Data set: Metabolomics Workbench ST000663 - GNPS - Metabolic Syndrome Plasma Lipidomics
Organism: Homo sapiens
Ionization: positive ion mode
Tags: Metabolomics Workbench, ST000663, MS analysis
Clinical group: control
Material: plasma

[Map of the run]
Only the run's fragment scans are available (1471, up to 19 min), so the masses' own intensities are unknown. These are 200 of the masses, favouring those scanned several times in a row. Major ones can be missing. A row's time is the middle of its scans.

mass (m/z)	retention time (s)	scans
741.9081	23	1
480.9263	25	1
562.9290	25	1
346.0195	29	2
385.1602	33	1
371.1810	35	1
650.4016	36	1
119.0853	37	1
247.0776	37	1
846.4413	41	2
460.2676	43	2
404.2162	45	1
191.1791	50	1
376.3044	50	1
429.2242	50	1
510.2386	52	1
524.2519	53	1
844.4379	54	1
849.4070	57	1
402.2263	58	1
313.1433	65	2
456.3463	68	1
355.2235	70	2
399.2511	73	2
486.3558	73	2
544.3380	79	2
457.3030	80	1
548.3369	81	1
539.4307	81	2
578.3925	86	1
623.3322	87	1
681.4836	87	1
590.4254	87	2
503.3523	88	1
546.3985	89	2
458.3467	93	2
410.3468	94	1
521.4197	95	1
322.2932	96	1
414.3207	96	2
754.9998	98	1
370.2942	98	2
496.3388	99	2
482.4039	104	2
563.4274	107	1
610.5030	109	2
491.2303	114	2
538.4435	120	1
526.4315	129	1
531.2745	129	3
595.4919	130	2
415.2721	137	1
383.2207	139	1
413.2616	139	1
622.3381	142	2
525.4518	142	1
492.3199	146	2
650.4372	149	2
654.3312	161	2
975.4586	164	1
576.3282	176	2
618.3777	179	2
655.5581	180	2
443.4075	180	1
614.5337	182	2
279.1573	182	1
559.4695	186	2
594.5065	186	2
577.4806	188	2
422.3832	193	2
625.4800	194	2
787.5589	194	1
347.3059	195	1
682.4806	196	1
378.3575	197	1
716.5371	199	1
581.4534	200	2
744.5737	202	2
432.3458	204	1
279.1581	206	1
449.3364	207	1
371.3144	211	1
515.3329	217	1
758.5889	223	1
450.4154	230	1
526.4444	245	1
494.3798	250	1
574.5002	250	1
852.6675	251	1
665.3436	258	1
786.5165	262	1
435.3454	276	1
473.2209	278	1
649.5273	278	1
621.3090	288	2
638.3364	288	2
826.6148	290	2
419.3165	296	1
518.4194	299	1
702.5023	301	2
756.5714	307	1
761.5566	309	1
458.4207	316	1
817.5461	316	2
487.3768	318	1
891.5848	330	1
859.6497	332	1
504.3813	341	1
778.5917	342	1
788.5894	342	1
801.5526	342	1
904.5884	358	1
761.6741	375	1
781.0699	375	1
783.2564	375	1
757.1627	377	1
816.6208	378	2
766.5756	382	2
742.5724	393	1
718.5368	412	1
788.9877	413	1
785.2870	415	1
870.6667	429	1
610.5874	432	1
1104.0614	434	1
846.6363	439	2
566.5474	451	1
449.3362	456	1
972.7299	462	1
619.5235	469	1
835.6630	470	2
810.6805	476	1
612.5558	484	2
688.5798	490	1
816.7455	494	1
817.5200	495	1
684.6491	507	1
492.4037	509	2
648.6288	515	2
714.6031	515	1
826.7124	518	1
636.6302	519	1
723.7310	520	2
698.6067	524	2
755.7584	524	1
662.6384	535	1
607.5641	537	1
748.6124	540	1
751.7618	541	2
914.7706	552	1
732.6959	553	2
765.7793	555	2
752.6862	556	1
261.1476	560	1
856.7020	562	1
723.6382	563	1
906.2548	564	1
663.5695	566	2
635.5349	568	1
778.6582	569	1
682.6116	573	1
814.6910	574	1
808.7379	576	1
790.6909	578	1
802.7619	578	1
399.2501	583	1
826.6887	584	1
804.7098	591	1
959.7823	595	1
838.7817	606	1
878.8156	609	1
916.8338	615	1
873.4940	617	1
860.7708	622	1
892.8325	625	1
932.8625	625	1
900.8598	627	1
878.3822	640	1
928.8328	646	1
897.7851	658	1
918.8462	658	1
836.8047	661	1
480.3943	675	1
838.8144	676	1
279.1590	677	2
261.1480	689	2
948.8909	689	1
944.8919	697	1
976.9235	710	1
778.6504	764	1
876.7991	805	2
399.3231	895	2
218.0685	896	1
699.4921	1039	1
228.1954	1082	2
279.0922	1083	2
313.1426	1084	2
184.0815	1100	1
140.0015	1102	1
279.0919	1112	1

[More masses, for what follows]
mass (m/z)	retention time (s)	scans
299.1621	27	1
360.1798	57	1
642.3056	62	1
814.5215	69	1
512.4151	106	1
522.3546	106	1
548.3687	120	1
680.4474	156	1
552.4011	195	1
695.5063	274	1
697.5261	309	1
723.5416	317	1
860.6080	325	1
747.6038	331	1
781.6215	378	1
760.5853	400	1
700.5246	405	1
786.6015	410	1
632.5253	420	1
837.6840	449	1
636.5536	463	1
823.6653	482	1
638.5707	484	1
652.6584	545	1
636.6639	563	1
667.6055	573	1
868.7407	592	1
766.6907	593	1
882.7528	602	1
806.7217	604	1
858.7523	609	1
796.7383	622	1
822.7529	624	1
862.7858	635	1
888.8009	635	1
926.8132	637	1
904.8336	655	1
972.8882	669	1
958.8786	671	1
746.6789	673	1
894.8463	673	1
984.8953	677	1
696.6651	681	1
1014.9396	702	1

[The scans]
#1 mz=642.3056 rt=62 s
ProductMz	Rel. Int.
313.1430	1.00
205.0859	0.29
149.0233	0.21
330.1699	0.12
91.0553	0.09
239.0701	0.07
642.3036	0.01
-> [2M+NH4]+ of C19H20O4; probably Benzyl butyl phthalate, CCCCOC(=O)c1ccccc1C(=O)OCc1ccccc1 or a near isomer. Estimated probability 0.80. Class: Benzene and substituted derivatives. Another ion of the same compound would help confirm this.
Assigned peaks:
- m/z 149.0233 C8H5O3+
- m/z 205.0859 C12H13O3+
- m/z 239.0701 C15H11O3+
- m/z 313.1430 C19H21O4+
- m/z 330.1699 C19H24NO4+
- m/z 642.3036 C38H44NO8+ precursor

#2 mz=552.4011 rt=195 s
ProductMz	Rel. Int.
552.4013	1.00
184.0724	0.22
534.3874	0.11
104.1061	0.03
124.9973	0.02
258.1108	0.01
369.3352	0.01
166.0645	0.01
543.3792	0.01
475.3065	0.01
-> Lipid: LPC 20:0 (C28H58NO7P, [M+H]+).
Assigned peaks:
- m/z 104.1061 C5H14NO+
- m/z 184.0724 C5H15NO4P+
- m/z 369.3352 C23H45O3+
- m/z 552.4013 C28H59NO7P+ precursor

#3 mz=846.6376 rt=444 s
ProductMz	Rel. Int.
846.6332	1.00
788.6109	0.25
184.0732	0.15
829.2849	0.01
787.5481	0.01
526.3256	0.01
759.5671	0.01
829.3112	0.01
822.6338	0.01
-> ether phosphatidylcholine; PC O-42:7; C50H88NO7P; [M+H]+. Only the total of carbons and double bonds is known.
Assigned peaks:
- m/z 184.0732 C5H15NO4P+
- m/z 788.6109 C48H85O6P+•
- m/z 846.6332 C50H89NO7P+ precursor

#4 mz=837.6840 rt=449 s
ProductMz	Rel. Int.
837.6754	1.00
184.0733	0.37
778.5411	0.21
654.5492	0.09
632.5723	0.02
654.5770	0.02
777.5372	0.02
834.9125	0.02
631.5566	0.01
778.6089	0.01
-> Likely the lipid SM 44:4;O2 (C49H93N2O6P, [M+H]+). Estimated probability 0.78.
Assigned peaks:
- m/z 184.0733 C5H15NO4P+
- m/z 632.5723 C37H79NO4P+
- m/z 837.6754 C49H94N2O6P+ precursor

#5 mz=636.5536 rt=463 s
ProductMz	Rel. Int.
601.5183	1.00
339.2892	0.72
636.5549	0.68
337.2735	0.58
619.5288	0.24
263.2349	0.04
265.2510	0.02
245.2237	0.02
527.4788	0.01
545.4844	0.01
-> Fragments are those of a diacylglycerol. Mass fits DG 18:1_18:2, C39H70O5, as [M+NH4]+.
Assigned peaks:
- m/z 337.2735 C21H37O3+
- m/z 339.2892 C21H39O3+
- m/z 601.5183 C39H69O4+ (loss of H2O + NH3)
- m/z 619.5288 C39H71O5+ (loss of NH3)
- m/z 636.5549 C39H74NO5+ precursor

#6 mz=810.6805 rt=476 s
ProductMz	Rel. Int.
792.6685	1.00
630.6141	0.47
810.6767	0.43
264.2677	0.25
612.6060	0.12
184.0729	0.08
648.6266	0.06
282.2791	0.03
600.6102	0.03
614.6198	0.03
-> Tentatively the lipid HexCer 42:2;O2 (C48H91NO8, [M+H]+). Estimated probability 0.55.
Assigned peaks:
- m/z 264.2677 C18H34N+
- m/z 612.6060 C42H78NO+
- m/z 648.6266 C42H82NO3+
- m/z 792.6685 C48H90NO7+ (loss of H2O)
- m/z 810.6767 C48H92NO8+ precursor

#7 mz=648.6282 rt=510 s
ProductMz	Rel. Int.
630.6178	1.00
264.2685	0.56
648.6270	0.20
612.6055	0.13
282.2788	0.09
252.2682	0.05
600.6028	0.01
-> ceramide; Cer 18:1;O2/24:1; C42H81NO3; [M+H]+. Double-bond positions are not determined.
Assigned peaks:
- m/z 252.2682 C17H34N+
- m/z 264.2685 C18H34N+
- m/z 282.2788 C18H36NO+
- m/z 612.6055 C42H78NO+ (loss of 2 H2O)
- m/z 630.6178 C42H80NO2+ (loss of H2O)
- m/z 648.6270 C42H82NO3+ precursor

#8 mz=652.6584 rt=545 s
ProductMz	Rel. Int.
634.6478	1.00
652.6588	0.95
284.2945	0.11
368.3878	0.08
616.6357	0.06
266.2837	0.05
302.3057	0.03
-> Lipid Cer 42:0;O2 (C42H85NO3, [M+H]+), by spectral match. Class: ceramide.
Assigned peaks:
- m/z 266.2837 C18H36N+
- m/z 284.2945 C18H38NO+
- m/z 302.3057 C18H40NO2+
- m/z 368.3878 C24H50NO+
- m/z 616.6357 C42H82NO+ (loss of 2 H2O)
- m/z 634.6478 C42H84NO2+ (loss of H2O)
- m/z 652.6588 C42H86NO3+ precursor

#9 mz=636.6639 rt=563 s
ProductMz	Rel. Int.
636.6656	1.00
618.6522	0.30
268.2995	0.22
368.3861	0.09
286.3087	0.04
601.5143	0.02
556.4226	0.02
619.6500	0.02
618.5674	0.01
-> Tentatively N-[(2S,3R)-3-hydroxyoctadecan-2-yl]tetracosanamide, CCCCCCCCCCCCCCCCCCCCCCCC(=O)NC(C)C(O)CCCCCCCCCCCCCCC or a related isomer (C42H85NO2, [M+H]+). Estimated probability 0.53.
Assigned peaks:
- m/z 268.2995 C18H38N+
- m/z 286.3087 C18H40NO+
- m/z 618.6522 C42H84NO+ (loss of H2O)
- m/z 636.6656 C42H86NO2+ precursor

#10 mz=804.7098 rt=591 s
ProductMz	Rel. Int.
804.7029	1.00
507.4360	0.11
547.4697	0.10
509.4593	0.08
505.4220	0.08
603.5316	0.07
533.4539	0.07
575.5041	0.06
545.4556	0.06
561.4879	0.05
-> triacylglycerol; TG 47:3; C50H90O6; [M+NH4]+.
Assigned peaks:
- m/z 505.4220 C32H57O4+
- m/z 533.4539 C34H61O4+
- m/z 545.4556 C35H61O4+
- m/z 547.4697 C35H63O4+
- m/z 561.4879 C36H65O4+
- m/z 575.5041 C37H67O4+
- m/z 603.5316 C39H71O4+
- m/z 804.7029 C50H94NO6+ precursor

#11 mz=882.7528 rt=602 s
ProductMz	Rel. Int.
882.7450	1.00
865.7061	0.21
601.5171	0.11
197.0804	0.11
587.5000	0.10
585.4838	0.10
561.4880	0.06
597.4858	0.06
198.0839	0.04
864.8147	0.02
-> [M+NH4]+ of TG 53:6, C56H96O6 (rule-based lipid annotation).
Assigned peaks:
- m/z 197.0804 C10H13O4+
- m/z 561.4880 C36H65O4+
- m/z 587.5000 C38H67O4+
- m/z 597.4858 C39H65O4+
- m/z 601.5171 C39H69O4+
- m/z 882.7450 C56H100NO6+ precursor

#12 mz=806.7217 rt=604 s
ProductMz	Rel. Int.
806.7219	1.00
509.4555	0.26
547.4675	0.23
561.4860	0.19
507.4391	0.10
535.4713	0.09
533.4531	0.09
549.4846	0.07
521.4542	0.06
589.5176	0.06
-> triacylglycerol; TG 47:2; C50H92O6; [M+NH4]+.
Assigned peaks:
- m/z 507.4391 C32H59O4+
- m/z 509.4555 C32H61O4+
- m/z 521.4542 C33H61O4+
- m/z 533.4531 C34H61O4+
- m/z 535.4713 C34H63O4+
- m/z 549.4846 C35H65O4+
- m/z 561.4860 C36H65O4+
- m/z 589.5176 C38H69O4+
- m/z 806.7219 C50H96NO6+ precursor

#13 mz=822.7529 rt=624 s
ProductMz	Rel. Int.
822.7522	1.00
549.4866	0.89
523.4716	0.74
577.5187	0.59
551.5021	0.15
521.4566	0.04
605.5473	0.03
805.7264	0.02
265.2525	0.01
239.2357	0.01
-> Lipid: TG 48:1 (C51H96O6, [M+NH4]+).
Assigned peaks:
- m/z 521.4566 C33H61O4+
- m/z 523.4716 C33H63O4+
- m/z 549.4866 C35H65O4+
- m/z 551.5021 C35H67O4+
- m/z 577.5187 C37H69O4+
- m/z 822.7522 C51H100NO6+ precursor

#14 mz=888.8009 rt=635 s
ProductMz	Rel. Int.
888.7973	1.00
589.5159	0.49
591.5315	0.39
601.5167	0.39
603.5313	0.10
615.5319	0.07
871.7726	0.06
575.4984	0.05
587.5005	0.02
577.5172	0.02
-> [M+NH4]+ of TG 53:3, C56H102O6 (rule-based lipid annotation). Sum composition; the individual chains are not resolved.
Assigned peaks:
- m/z 587.5005 C38H67O4+
- m/z 589.5159 C38H69O4+
- m/z 591.5315 C38H71O4+
- m/z 601.5167 C39H69O4+
- m/z 603.5313 C39H71O4+
- m/z 615.5319 C40H71O4+
- m/z 871.7726 C56H103O6+ (loss of NH3)
- m/z 888.7973 C56H106NO6+ precursor

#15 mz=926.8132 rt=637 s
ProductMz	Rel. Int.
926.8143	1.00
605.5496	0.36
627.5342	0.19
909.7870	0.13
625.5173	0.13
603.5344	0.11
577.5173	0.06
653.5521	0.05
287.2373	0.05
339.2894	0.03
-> Lipid: TG 56:5 (C59H104O6, [M+NH4]+).
Assigned peaks:
- m/z 287.2373 C20H31O+
- m/z 339.2894 C21H39O3+
- m/z 577.5173 C37H69O4+
- m/z 603.5344 C39H71O4+
- m/z 605.5496 C39H73O4+
- m/z 625.5173 C41H69O4+
- m/z 627.5342 C41H71O4+
- m/z 653.5521 C43H73O4+
- m/z 909.7870 C59H105O6+ (loss of NH3)
- m/z 926.8143 C59H108NO6+ precursor

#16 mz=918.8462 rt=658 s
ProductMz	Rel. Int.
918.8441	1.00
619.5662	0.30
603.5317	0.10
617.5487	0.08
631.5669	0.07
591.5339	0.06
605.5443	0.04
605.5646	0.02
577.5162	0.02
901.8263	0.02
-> Lipid: TG 55:2 (C58H108O6, [M+NH4]+).
Assigned peaks:
- m/z 577.5162 C37H69O4+
- m/z 591.5339 C38H71O4+
- m/z 603.5317 C39H71O4+
- m/z 617.5487 C40H73O4+
- m/z 619.5662 C40H75O4+
- m/z 631.5669 C41H75O4+
- m/z 901.8263 C58H109O6+ (loss of NH3)
- m/z 918.8441 C58H112NO6+ precursor

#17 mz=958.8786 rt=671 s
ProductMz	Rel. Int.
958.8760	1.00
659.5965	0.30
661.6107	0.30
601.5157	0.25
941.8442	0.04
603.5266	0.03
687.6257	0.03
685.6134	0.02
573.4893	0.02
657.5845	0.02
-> Level 3: TG 58:3 | C61H112O6 | [M+NH4]+.
Assigned peaks:
- m/z 573.4893 C37H65O4+
- m/z 601.5157 C39H69O4+
- m/z 657.5845 C43H77O4+
- m/z 659.5965 C43H79O4+
- m/z 661.6107 C43H81O4+
- m/z 685.6134 C45H81O4+
- m/z 687.6257 C45H83O4+
- m/z 958.8760 C61H116NO6+ precursor

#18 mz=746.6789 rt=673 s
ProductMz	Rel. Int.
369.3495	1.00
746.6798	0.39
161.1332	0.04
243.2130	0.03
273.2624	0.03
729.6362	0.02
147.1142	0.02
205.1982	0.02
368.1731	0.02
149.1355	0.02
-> CE 24:4, C51H84O2, [M+NH4]+; cholesteryl ester by its class-specific fragments.
Assigned peaks:
- m/z 161.1332 C12H17+
- m/z 369.3495 C27H45+
- m/z 746.6798 C51H88NO2+ precursor

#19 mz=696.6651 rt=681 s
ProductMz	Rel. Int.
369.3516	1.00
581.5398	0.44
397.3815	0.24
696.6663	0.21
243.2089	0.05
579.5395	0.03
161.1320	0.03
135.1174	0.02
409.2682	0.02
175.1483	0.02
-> [M+NH4]+ of CE 20:1, C47H82O2 (rule-based lipid annotation).
Assigned peaks:
- m/z 369.3516 C27H45+
- m/z 397.3815 C29H49+
- m/z 696.6663 C47H86NO2+ precursor

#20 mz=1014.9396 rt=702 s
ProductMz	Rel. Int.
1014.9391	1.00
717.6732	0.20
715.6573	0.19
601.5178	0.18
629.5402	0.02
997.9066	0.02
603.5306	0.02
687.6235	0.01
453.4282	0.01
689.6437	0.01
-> triacylglycerol; TG 62:3; C65H120O6; [M+NH4]+. Only the total of carbons and double bonds is known.
Assigned peaks:
- m/z 453.4282 C29H57O3+
- m/z 601.5178 C39H69O4+
- m/z 629.5402 C40H71NO4+•
- m/z 689.6437 C45H85O4+
- m/z 715.6573 C47H87O4+
- m/z 717.6732 C47H89O4+
- m/z 1014.9391 C65H124NO6+ precursor

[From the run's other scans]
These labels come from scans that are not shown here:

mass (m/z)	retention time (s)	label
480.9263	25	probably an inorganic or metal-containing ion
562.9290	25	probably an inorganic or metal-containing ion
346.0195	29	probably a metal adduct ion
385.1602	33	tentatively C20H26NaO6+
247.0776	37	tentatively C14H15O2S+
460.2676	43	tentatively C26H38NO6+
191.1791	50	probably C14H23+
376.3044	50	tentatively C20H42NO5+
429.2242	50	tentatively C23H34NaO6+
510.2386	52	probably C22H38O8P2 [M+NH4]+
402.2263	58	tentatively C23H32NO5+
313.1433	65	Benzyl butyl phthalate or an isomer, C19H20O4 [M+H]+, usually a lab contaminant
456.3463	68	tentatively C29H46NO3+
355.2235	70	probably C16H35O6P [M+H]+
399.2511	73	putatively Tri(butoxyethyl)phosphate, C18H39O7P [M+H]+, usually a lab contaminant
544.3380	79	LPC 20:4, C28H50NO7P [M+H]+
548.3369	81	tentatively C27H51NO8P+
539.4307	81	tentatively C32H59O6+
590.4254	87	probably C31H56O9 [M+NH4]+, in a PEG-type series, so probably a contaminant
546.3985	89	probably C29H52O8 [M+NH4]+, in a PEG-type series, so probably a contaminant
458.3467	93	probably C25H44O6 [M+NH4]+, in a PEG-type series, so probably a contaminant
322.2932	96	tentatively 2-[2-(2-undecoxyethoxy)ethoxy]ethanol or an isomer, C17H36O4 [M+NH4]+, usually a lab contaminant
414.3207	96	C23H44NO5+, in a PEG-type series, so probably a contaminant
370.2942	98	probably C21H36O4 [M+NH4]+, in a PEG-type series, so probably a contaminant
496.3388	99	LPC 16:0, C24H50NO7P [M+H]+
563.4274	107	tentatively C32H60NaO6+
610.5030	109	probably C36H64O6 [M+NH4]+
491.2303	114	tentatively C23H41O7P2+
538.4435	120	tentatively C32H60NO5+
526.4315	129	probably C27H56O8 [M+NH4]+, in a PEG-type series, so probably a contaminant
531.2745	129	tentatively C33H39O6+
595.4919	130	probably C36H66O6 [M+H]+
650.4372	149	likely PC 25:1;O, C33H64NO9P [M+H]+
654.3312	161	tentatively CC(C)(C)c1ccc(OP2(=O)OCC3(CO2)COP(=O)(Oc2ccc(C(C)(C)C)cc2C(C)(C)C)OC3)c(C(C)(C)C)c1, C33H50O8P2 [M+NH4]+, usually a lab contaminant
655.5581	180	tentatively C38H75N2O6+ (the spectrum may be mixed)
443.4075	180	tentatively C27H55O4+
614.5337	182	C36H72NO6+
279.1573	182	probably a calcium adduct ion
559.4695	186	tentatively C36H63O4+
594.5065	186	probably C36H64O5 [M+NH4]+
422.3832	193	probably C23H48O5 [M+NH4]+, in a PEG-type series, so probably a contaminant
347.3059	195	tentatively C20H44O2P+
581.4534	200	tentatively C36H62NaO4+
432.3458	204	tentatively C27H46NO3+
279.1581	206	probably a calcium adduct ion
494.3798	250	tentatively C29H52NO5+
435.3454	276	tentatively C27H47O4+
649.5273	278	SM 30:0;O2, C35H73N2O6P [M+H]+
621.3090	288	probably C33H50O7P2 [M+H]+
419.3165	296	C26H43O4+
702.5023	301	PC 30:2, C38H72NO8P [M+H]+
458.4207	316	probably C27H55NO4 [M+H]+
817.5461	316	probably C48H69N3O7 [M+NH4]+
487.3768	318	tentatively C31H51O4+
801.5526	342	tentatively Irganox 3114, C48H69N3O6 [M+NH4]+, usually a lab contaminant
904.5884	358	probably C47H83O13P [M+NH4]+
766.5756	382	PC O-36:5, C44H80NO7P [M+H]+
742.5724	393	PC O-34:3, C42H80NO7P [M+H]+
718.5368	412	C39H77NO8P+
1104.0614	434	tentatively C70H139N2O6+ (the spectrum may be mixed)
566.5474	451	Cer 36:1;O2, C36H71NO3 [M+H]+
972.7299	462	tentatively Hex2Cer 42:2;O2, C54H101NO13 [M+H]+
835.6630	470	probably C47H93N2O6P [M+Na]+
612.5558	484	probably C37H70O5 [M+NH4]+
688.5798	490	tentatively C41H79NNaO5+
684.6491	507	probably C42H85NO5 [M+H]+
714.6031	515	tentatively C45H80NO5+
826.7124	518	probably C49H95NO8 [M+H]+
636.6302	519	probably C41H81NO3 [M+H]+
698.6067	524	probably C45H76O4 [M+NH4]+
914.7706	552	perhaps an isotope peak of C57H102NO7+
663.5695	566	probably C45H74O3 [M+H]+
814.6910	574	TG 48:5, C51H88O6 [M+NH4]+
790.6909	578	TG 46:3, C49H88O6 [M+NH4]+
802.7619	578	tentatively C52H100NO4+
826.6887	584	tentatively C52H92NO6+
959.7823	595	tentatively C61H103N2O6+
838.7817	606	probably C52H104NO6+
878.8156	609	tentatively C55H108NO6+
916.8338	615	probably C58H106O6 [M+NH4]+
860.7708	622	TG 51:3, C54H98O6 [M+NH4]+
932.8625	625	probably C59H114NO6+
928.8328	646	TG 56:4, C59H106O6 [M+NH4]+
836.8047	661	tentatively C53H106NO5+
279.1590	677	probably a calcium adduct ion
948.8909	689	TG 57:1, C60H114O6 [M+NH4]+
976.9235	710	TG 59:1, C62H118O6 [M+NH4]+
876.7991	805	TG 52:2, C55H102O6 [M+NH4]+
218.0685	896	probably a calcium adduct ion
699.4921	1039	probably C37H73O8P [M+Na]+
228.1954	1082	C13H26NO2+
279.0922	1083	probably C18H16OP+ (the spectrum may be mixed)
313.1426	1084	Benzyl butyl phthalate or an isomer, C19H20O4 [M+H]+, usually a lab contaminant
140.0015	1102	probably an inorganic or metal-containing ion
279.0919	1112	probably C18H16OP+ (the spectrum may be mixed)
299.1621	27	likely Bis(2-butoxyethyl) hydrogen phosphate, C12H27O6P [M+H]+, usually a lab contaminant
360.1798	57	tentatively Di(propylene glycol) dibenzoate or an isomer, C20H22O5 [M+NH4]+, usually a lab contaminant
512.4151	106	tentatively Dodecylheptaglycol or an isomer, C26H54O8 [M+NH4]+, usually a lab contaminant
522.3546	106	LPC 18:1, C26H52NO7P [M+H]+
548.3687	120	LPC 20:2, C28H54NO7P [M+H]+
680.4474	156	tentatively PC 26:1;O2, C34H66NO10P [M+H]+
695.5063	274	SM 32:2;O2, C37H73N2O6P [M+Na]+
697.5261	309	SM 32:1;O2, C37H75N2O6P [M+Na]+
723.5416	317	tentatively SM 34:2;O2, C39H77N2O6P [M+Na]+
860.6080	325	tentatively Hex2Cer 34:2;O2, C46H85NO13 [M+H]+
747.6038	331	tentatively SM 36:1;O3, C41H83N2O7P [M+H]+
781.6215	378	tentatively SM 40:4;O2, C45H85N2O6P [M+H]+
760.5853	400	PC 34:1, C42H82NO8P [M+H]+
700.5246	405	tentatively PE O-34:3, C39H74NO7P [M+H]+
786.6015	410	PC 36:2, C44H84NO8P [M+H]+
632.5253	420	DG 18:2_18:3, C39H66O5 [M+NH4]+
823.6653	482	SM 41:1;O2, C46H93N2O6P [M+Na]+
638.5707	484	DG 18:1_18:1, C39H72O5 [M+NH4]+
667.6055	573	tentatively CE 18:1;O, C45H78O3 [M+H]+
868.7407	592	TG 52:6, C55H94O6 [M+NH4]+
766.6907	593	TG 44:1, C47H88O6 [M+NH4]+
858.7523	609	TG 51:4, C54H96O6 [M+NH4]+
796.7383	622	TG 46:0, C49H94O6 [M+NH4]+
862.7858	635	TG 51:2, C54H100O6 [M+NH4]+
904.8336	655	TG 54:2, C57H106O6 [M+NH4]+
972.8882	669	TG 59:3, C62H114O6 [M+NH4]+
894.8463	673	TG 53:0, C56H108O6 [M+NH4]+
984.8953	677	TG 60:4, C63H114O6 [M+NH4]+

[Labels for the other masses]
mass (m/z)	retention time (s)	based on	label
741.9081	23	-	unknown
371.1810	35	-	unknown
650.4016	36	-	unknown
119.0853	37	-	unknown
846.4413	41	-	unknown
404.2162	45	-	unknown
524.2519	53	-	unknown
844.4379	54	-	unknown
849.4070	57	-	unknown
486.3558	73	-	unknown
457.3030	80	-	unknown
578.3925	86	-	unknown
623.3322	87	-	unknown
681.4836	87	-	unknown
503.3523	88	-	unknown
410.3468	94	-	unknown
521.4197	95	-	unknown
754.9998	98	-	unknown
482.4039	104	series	likely an ethoxylated polymer, in a series 44.026 Da apart in neutral mass
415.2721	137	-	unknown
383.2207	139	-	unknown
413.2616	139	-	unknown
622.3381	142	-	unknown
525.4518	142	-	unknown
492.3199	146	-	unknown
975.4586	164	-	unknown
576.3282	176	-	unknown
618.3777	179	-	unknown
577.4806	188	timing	probably [M+H]+ of the molecule that gives 594.5065 (C36H64O5)
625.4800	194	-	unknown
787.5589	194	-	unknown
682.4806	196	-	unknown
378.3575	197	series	likely an ethoxylated polymer, in a series 44.026 Da apart in neutral mass
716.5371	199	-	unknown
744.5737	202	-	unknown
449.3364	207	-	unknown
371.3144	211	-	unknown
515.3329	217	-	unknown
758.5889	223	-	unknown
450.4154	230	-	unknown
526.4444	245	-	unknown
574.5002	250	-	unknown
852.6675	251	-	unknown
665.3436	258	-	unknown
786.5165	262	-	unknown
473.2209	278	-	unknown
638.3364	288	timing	probably [M+NH4]+ of the molecule that gives 621.3090 (C33H50O7P2)
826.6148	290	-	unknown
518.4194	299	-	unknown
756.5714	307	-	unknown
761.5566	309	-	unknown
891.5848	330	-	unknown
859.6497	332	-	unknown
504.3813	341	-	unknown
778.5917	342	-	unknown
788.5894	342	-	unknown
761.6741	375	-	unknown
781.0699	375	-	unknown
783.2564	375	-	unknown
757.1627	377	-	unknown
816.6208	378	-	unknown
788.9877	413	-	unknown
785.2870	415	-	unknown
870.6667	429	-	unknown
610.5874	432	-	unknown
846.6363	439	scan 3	PC O-42:7, C50H88NO7P [M+H]+
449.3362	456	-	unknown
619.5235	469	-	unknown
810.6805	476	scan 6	tentatively HexCer 42:2;O2, C48H91NO8 [M+H]+
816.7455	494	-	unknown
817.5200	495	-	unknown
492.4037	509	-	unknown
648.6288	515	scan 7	Cer 18:1;O2/24:1, C42H81NO3 [M+H]+
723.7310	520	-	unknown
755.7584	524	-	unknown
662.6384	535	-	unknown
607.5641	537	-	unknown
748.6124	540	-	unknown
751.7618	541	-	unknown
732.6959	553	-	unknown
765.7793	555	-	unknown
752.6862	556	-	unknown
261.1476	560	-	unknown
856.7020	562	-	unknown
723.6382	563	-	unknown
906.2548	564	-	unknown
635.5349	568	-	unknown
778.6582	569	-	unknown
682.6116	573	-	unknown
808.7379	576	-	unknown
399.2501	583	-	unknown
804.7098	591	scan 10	TG 47:3, C50H90O6 [M+NH4]+
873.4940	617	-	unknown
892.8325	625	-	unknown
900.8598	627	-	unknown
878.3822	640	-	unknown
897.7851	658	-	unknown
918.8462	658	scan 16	TG 55:2, C58H108O6 [M+NH4]+
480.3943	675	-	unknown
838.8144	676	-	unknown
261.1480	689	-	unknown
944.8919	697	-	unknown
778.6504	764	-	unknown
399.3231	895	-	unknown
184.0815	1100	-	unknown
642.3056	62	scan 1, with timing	probably [2M+NH4]+ of the molecule that gives 313.1433 (Benzyl butyl phthalate or an isomer), usually a lab contaminant
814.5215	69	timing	probably [2M+NH4]+ of the molecule that gives 399.2511 (putatively Tri(butoxyethyl)phosphate), usually a lab contaminant
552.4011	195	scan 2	LPC 20:0, C28H58NO7P [M+H]+
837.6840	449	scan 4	likely SM 44:4;O2, C49H93N2O6P [M+H]+
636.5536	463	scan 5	DG 18:1_18:2, C39H70O5 [M+NH4]+
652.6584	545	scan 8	putatively Cer 42:0;O2, C42H85NO3 [M+H]+
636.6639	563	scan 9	tentatively N-[(2S,3R)-3-hydroxyoctadecan-2-yl]tetracosanamide or an isomer, C42H85NO2 [M+H]+
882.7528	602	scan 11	TG 53:6, C56H96O6 [M+NH4]+
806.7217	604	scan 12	TG 47:2, C50H92O6 [M+NH4]+
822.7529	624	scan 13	TG 48:1, C51H96O6 [M+NH4]+
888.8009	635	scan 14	TG 53:3, C56H102O6 [M+NH4]+
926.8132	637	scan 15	TG 56:5, C59H104O6 [M+NH4]+
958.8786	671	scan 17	TG 58:3, C61H112O6 [M+NH4]+
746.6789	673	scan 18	CE 24:4, C51H84O2 [M+NH4]+
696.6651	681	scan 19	CE 20:1, C47H82O2 [M+NH4]+
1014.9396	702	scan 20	TG 62:3, C65H120O6 [M+NH4]+

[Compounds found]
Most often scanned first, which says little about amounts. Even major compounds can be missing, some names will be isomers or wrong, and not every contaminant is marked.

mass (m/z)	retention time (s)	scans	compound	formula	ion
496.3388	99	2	LPC 16:0	C24H50NO7P	[M+H]+
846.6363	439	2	PC O-42:7	C50H88NO7P	[M+H]+
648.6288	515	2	Cer 18:1;O2/24:1	C42H81NO3	[M+H]+
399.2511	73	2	putatively Tri(butoxyethyl)phosphate, usually a lab contaminant	C18H39O7P	[M+H]+
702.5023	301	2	PC 30:2	C38H72NO8P	[M+H]+
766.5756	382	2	PC O-36:5	C44H80NO7P	[M+H]+
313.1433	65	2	Benzyl butyl phthalate or an isomer, usually a lab contaminant	C19H20O4	[M+H]+
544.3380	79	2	LPC 20:4	C28H50NO7P	[M+H]+
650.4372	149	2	likely PC 25:1;O	C33H64NO9P	[M+H]+
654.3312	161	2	tentatively CC(C)(C)c1ccc(OP2(=O)OCC3(CO2)COP(=O)(Oc2ccc(C(C)(C)C)cc2C(C)(C)C)OC3)c(C(C)(C)C)c1, usually a lab contaminant	C33H50O8P2	[M+NH4]+
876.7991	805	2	TG 52:2	C55H102O6	[M+NH4]+
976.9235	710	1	TG 59:1	C62H118O6	[M+NH4]+
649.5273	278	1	SM 30:0;O2	C35H73N2O6P	[M+H]+
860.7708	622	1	TG 51:3	C54H98O6	[M+NH4]+
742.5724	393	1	PC O-34:3	C42H80NO7P	[M+H]+
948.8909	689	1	TG 57:1	C60H114O6	[M+NH4]+
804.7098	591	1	TG 47:3	C50H90O6	[M+NH4]+
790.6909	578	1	TG 46:3	C49H88O6	[M+NH4]+
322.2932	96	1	tentatively 2-[2-(2-undecoxyethoxy)ethoxy]ethanol or an isomer, usually a lab contaminant	C17H36O4	[M+NH4]+
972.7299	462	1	tentatively Hex2Cer 42:2;O2	C54H101NO13	[M+H]+
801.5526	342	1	tentatively Irganox 3114, usually a lab contaminant	C48H69N3O6	[M+NH4]+
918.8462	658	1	TG 55:2	C58H108O6	[M+NH4]+
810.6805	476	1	tentatively HexCer 42:2;O2	C48H91NO8	[M+H]+
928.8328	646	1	TG 56:4	C59H106O6	[M+NH4]+
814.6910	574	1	TG 48:5	C51H88O6	[M+NH4]+
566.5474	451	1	Cer 36:1;O2	C36H71NO3	[M+H]+
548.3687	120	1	LPC 20:2	C28H54NO7P	[M+H]+
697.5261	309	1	SM 32:1;O2	C37H75N2O6P	[M+Na]+
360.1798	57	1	tentatively Di(propylene glycol) dibenzoate or an isomer, usually a lab contaminant	C20H22O5	[M+NH4]+
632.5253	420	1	DG 18:2_18:3	C39H66O5	[M+NH4]+
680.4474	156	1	tentatively PC 26:1;O2	C34H66NO10P	[M+H]+
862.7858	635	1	TG 51:2	C54H100O6	[M+NH4]+
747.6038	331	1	tentatively SM 36:1;O3	C41H83N2O7P	[M+H]+
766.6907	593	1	TG 44:1	C47H88O6	[M+NH4]+
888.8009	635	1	TG 53:3	C56H102O6	[M+NH4]+
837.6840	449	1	likely SM 44:4;O2	C49H93N2O6P	[M+H]+
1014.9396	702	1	TG 62:3	C65H120O6	[M+NH4]+
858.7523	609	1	TG 51:4	C54H96O6	[M+NH4]+
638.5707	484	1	DG 18:1_18:1	C39H72O5	[M+NH4]+
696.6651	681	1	CE 20:1	C47H82O2	[M+NH4]+
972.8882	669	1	TG 59:3	C62H114O6	[M+NH4]+
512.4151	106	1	tentatively Dodecylheptaglycol or an isomer, usually a lab contaminant	C26H54O8	[M+NH4]+
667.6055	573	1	tentatively CE 18:1;O	C45H78O3	[M+H]+
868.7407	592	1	TG 52:6	C55H94O6	[M+NH4]+
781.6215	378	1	tentatively SM 40:4;O2	C45H85N2O6P	[M+H]+
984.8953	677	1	TG 60:4	C63H114O6	[M+NH4]+
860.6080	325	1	tentatively Hex2Cer 34:2;O2	C46H85NO13	[M+H]+
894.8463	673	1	TG 53:0	C56H108O6	[M+NH4]+
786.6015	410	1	PC 36:2	C44H84NO8P	[M+H]+
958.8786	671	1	TG 58:3	C61H112O6	[M+NH4]+
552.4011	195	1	LPC 20:0	C28H58NO7P	[M+H]+
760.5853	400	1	PC 34:1	C42H82NO8P	[M+H]+
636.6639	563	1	tentatively N-[(2S,3R)-3-hydroxyoctadecan-2-yl]tetracosanamide or an isomer	C42H85NO2	[M+H]+
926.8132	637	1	TG 56:5	C59H104O6	[M+NH4]+
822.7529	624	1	TG 48:1	C51H96O6	[M+NH4]+
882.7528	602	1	TG 53:6	C56H96O6	[M+NH4]+
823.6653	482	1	SM 41:1;O2	C46H93N2O6P	[M+Na]+
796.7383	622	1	TG 46:0	C49H94O6	[M+NH4]+
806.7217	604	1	TG 47:2	C50H92O6	[M+NH4]+
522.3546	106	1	LPC 18:1	C26H52NO7P	[M+H]+
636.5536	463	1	DG 18:1_18:2	C39H70O5	[M+NH4]+
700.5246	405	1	tentatively PE O-34:3	C39H74NO7P	[M+H]+
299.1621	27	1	likely Bis(2-butoxyethyl) hydrogen phosphate, usually a lab contaminant	C12H27O6P	[M+H]+
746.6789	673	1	CE 24:4	C51H84O2	[M+NH4]+
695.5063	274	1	SM 32:2;O2	C37H73N2O6P	[M+Na]+
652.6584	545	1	putatively Cer 42:0;O2	C42H85NO3	[M+H]+
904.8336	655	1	TG 54:2	C57H106O6	[M+NH4]+
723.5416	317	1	tentatively SM 34:2;O2	C39H77N2O6P	[M+Na]+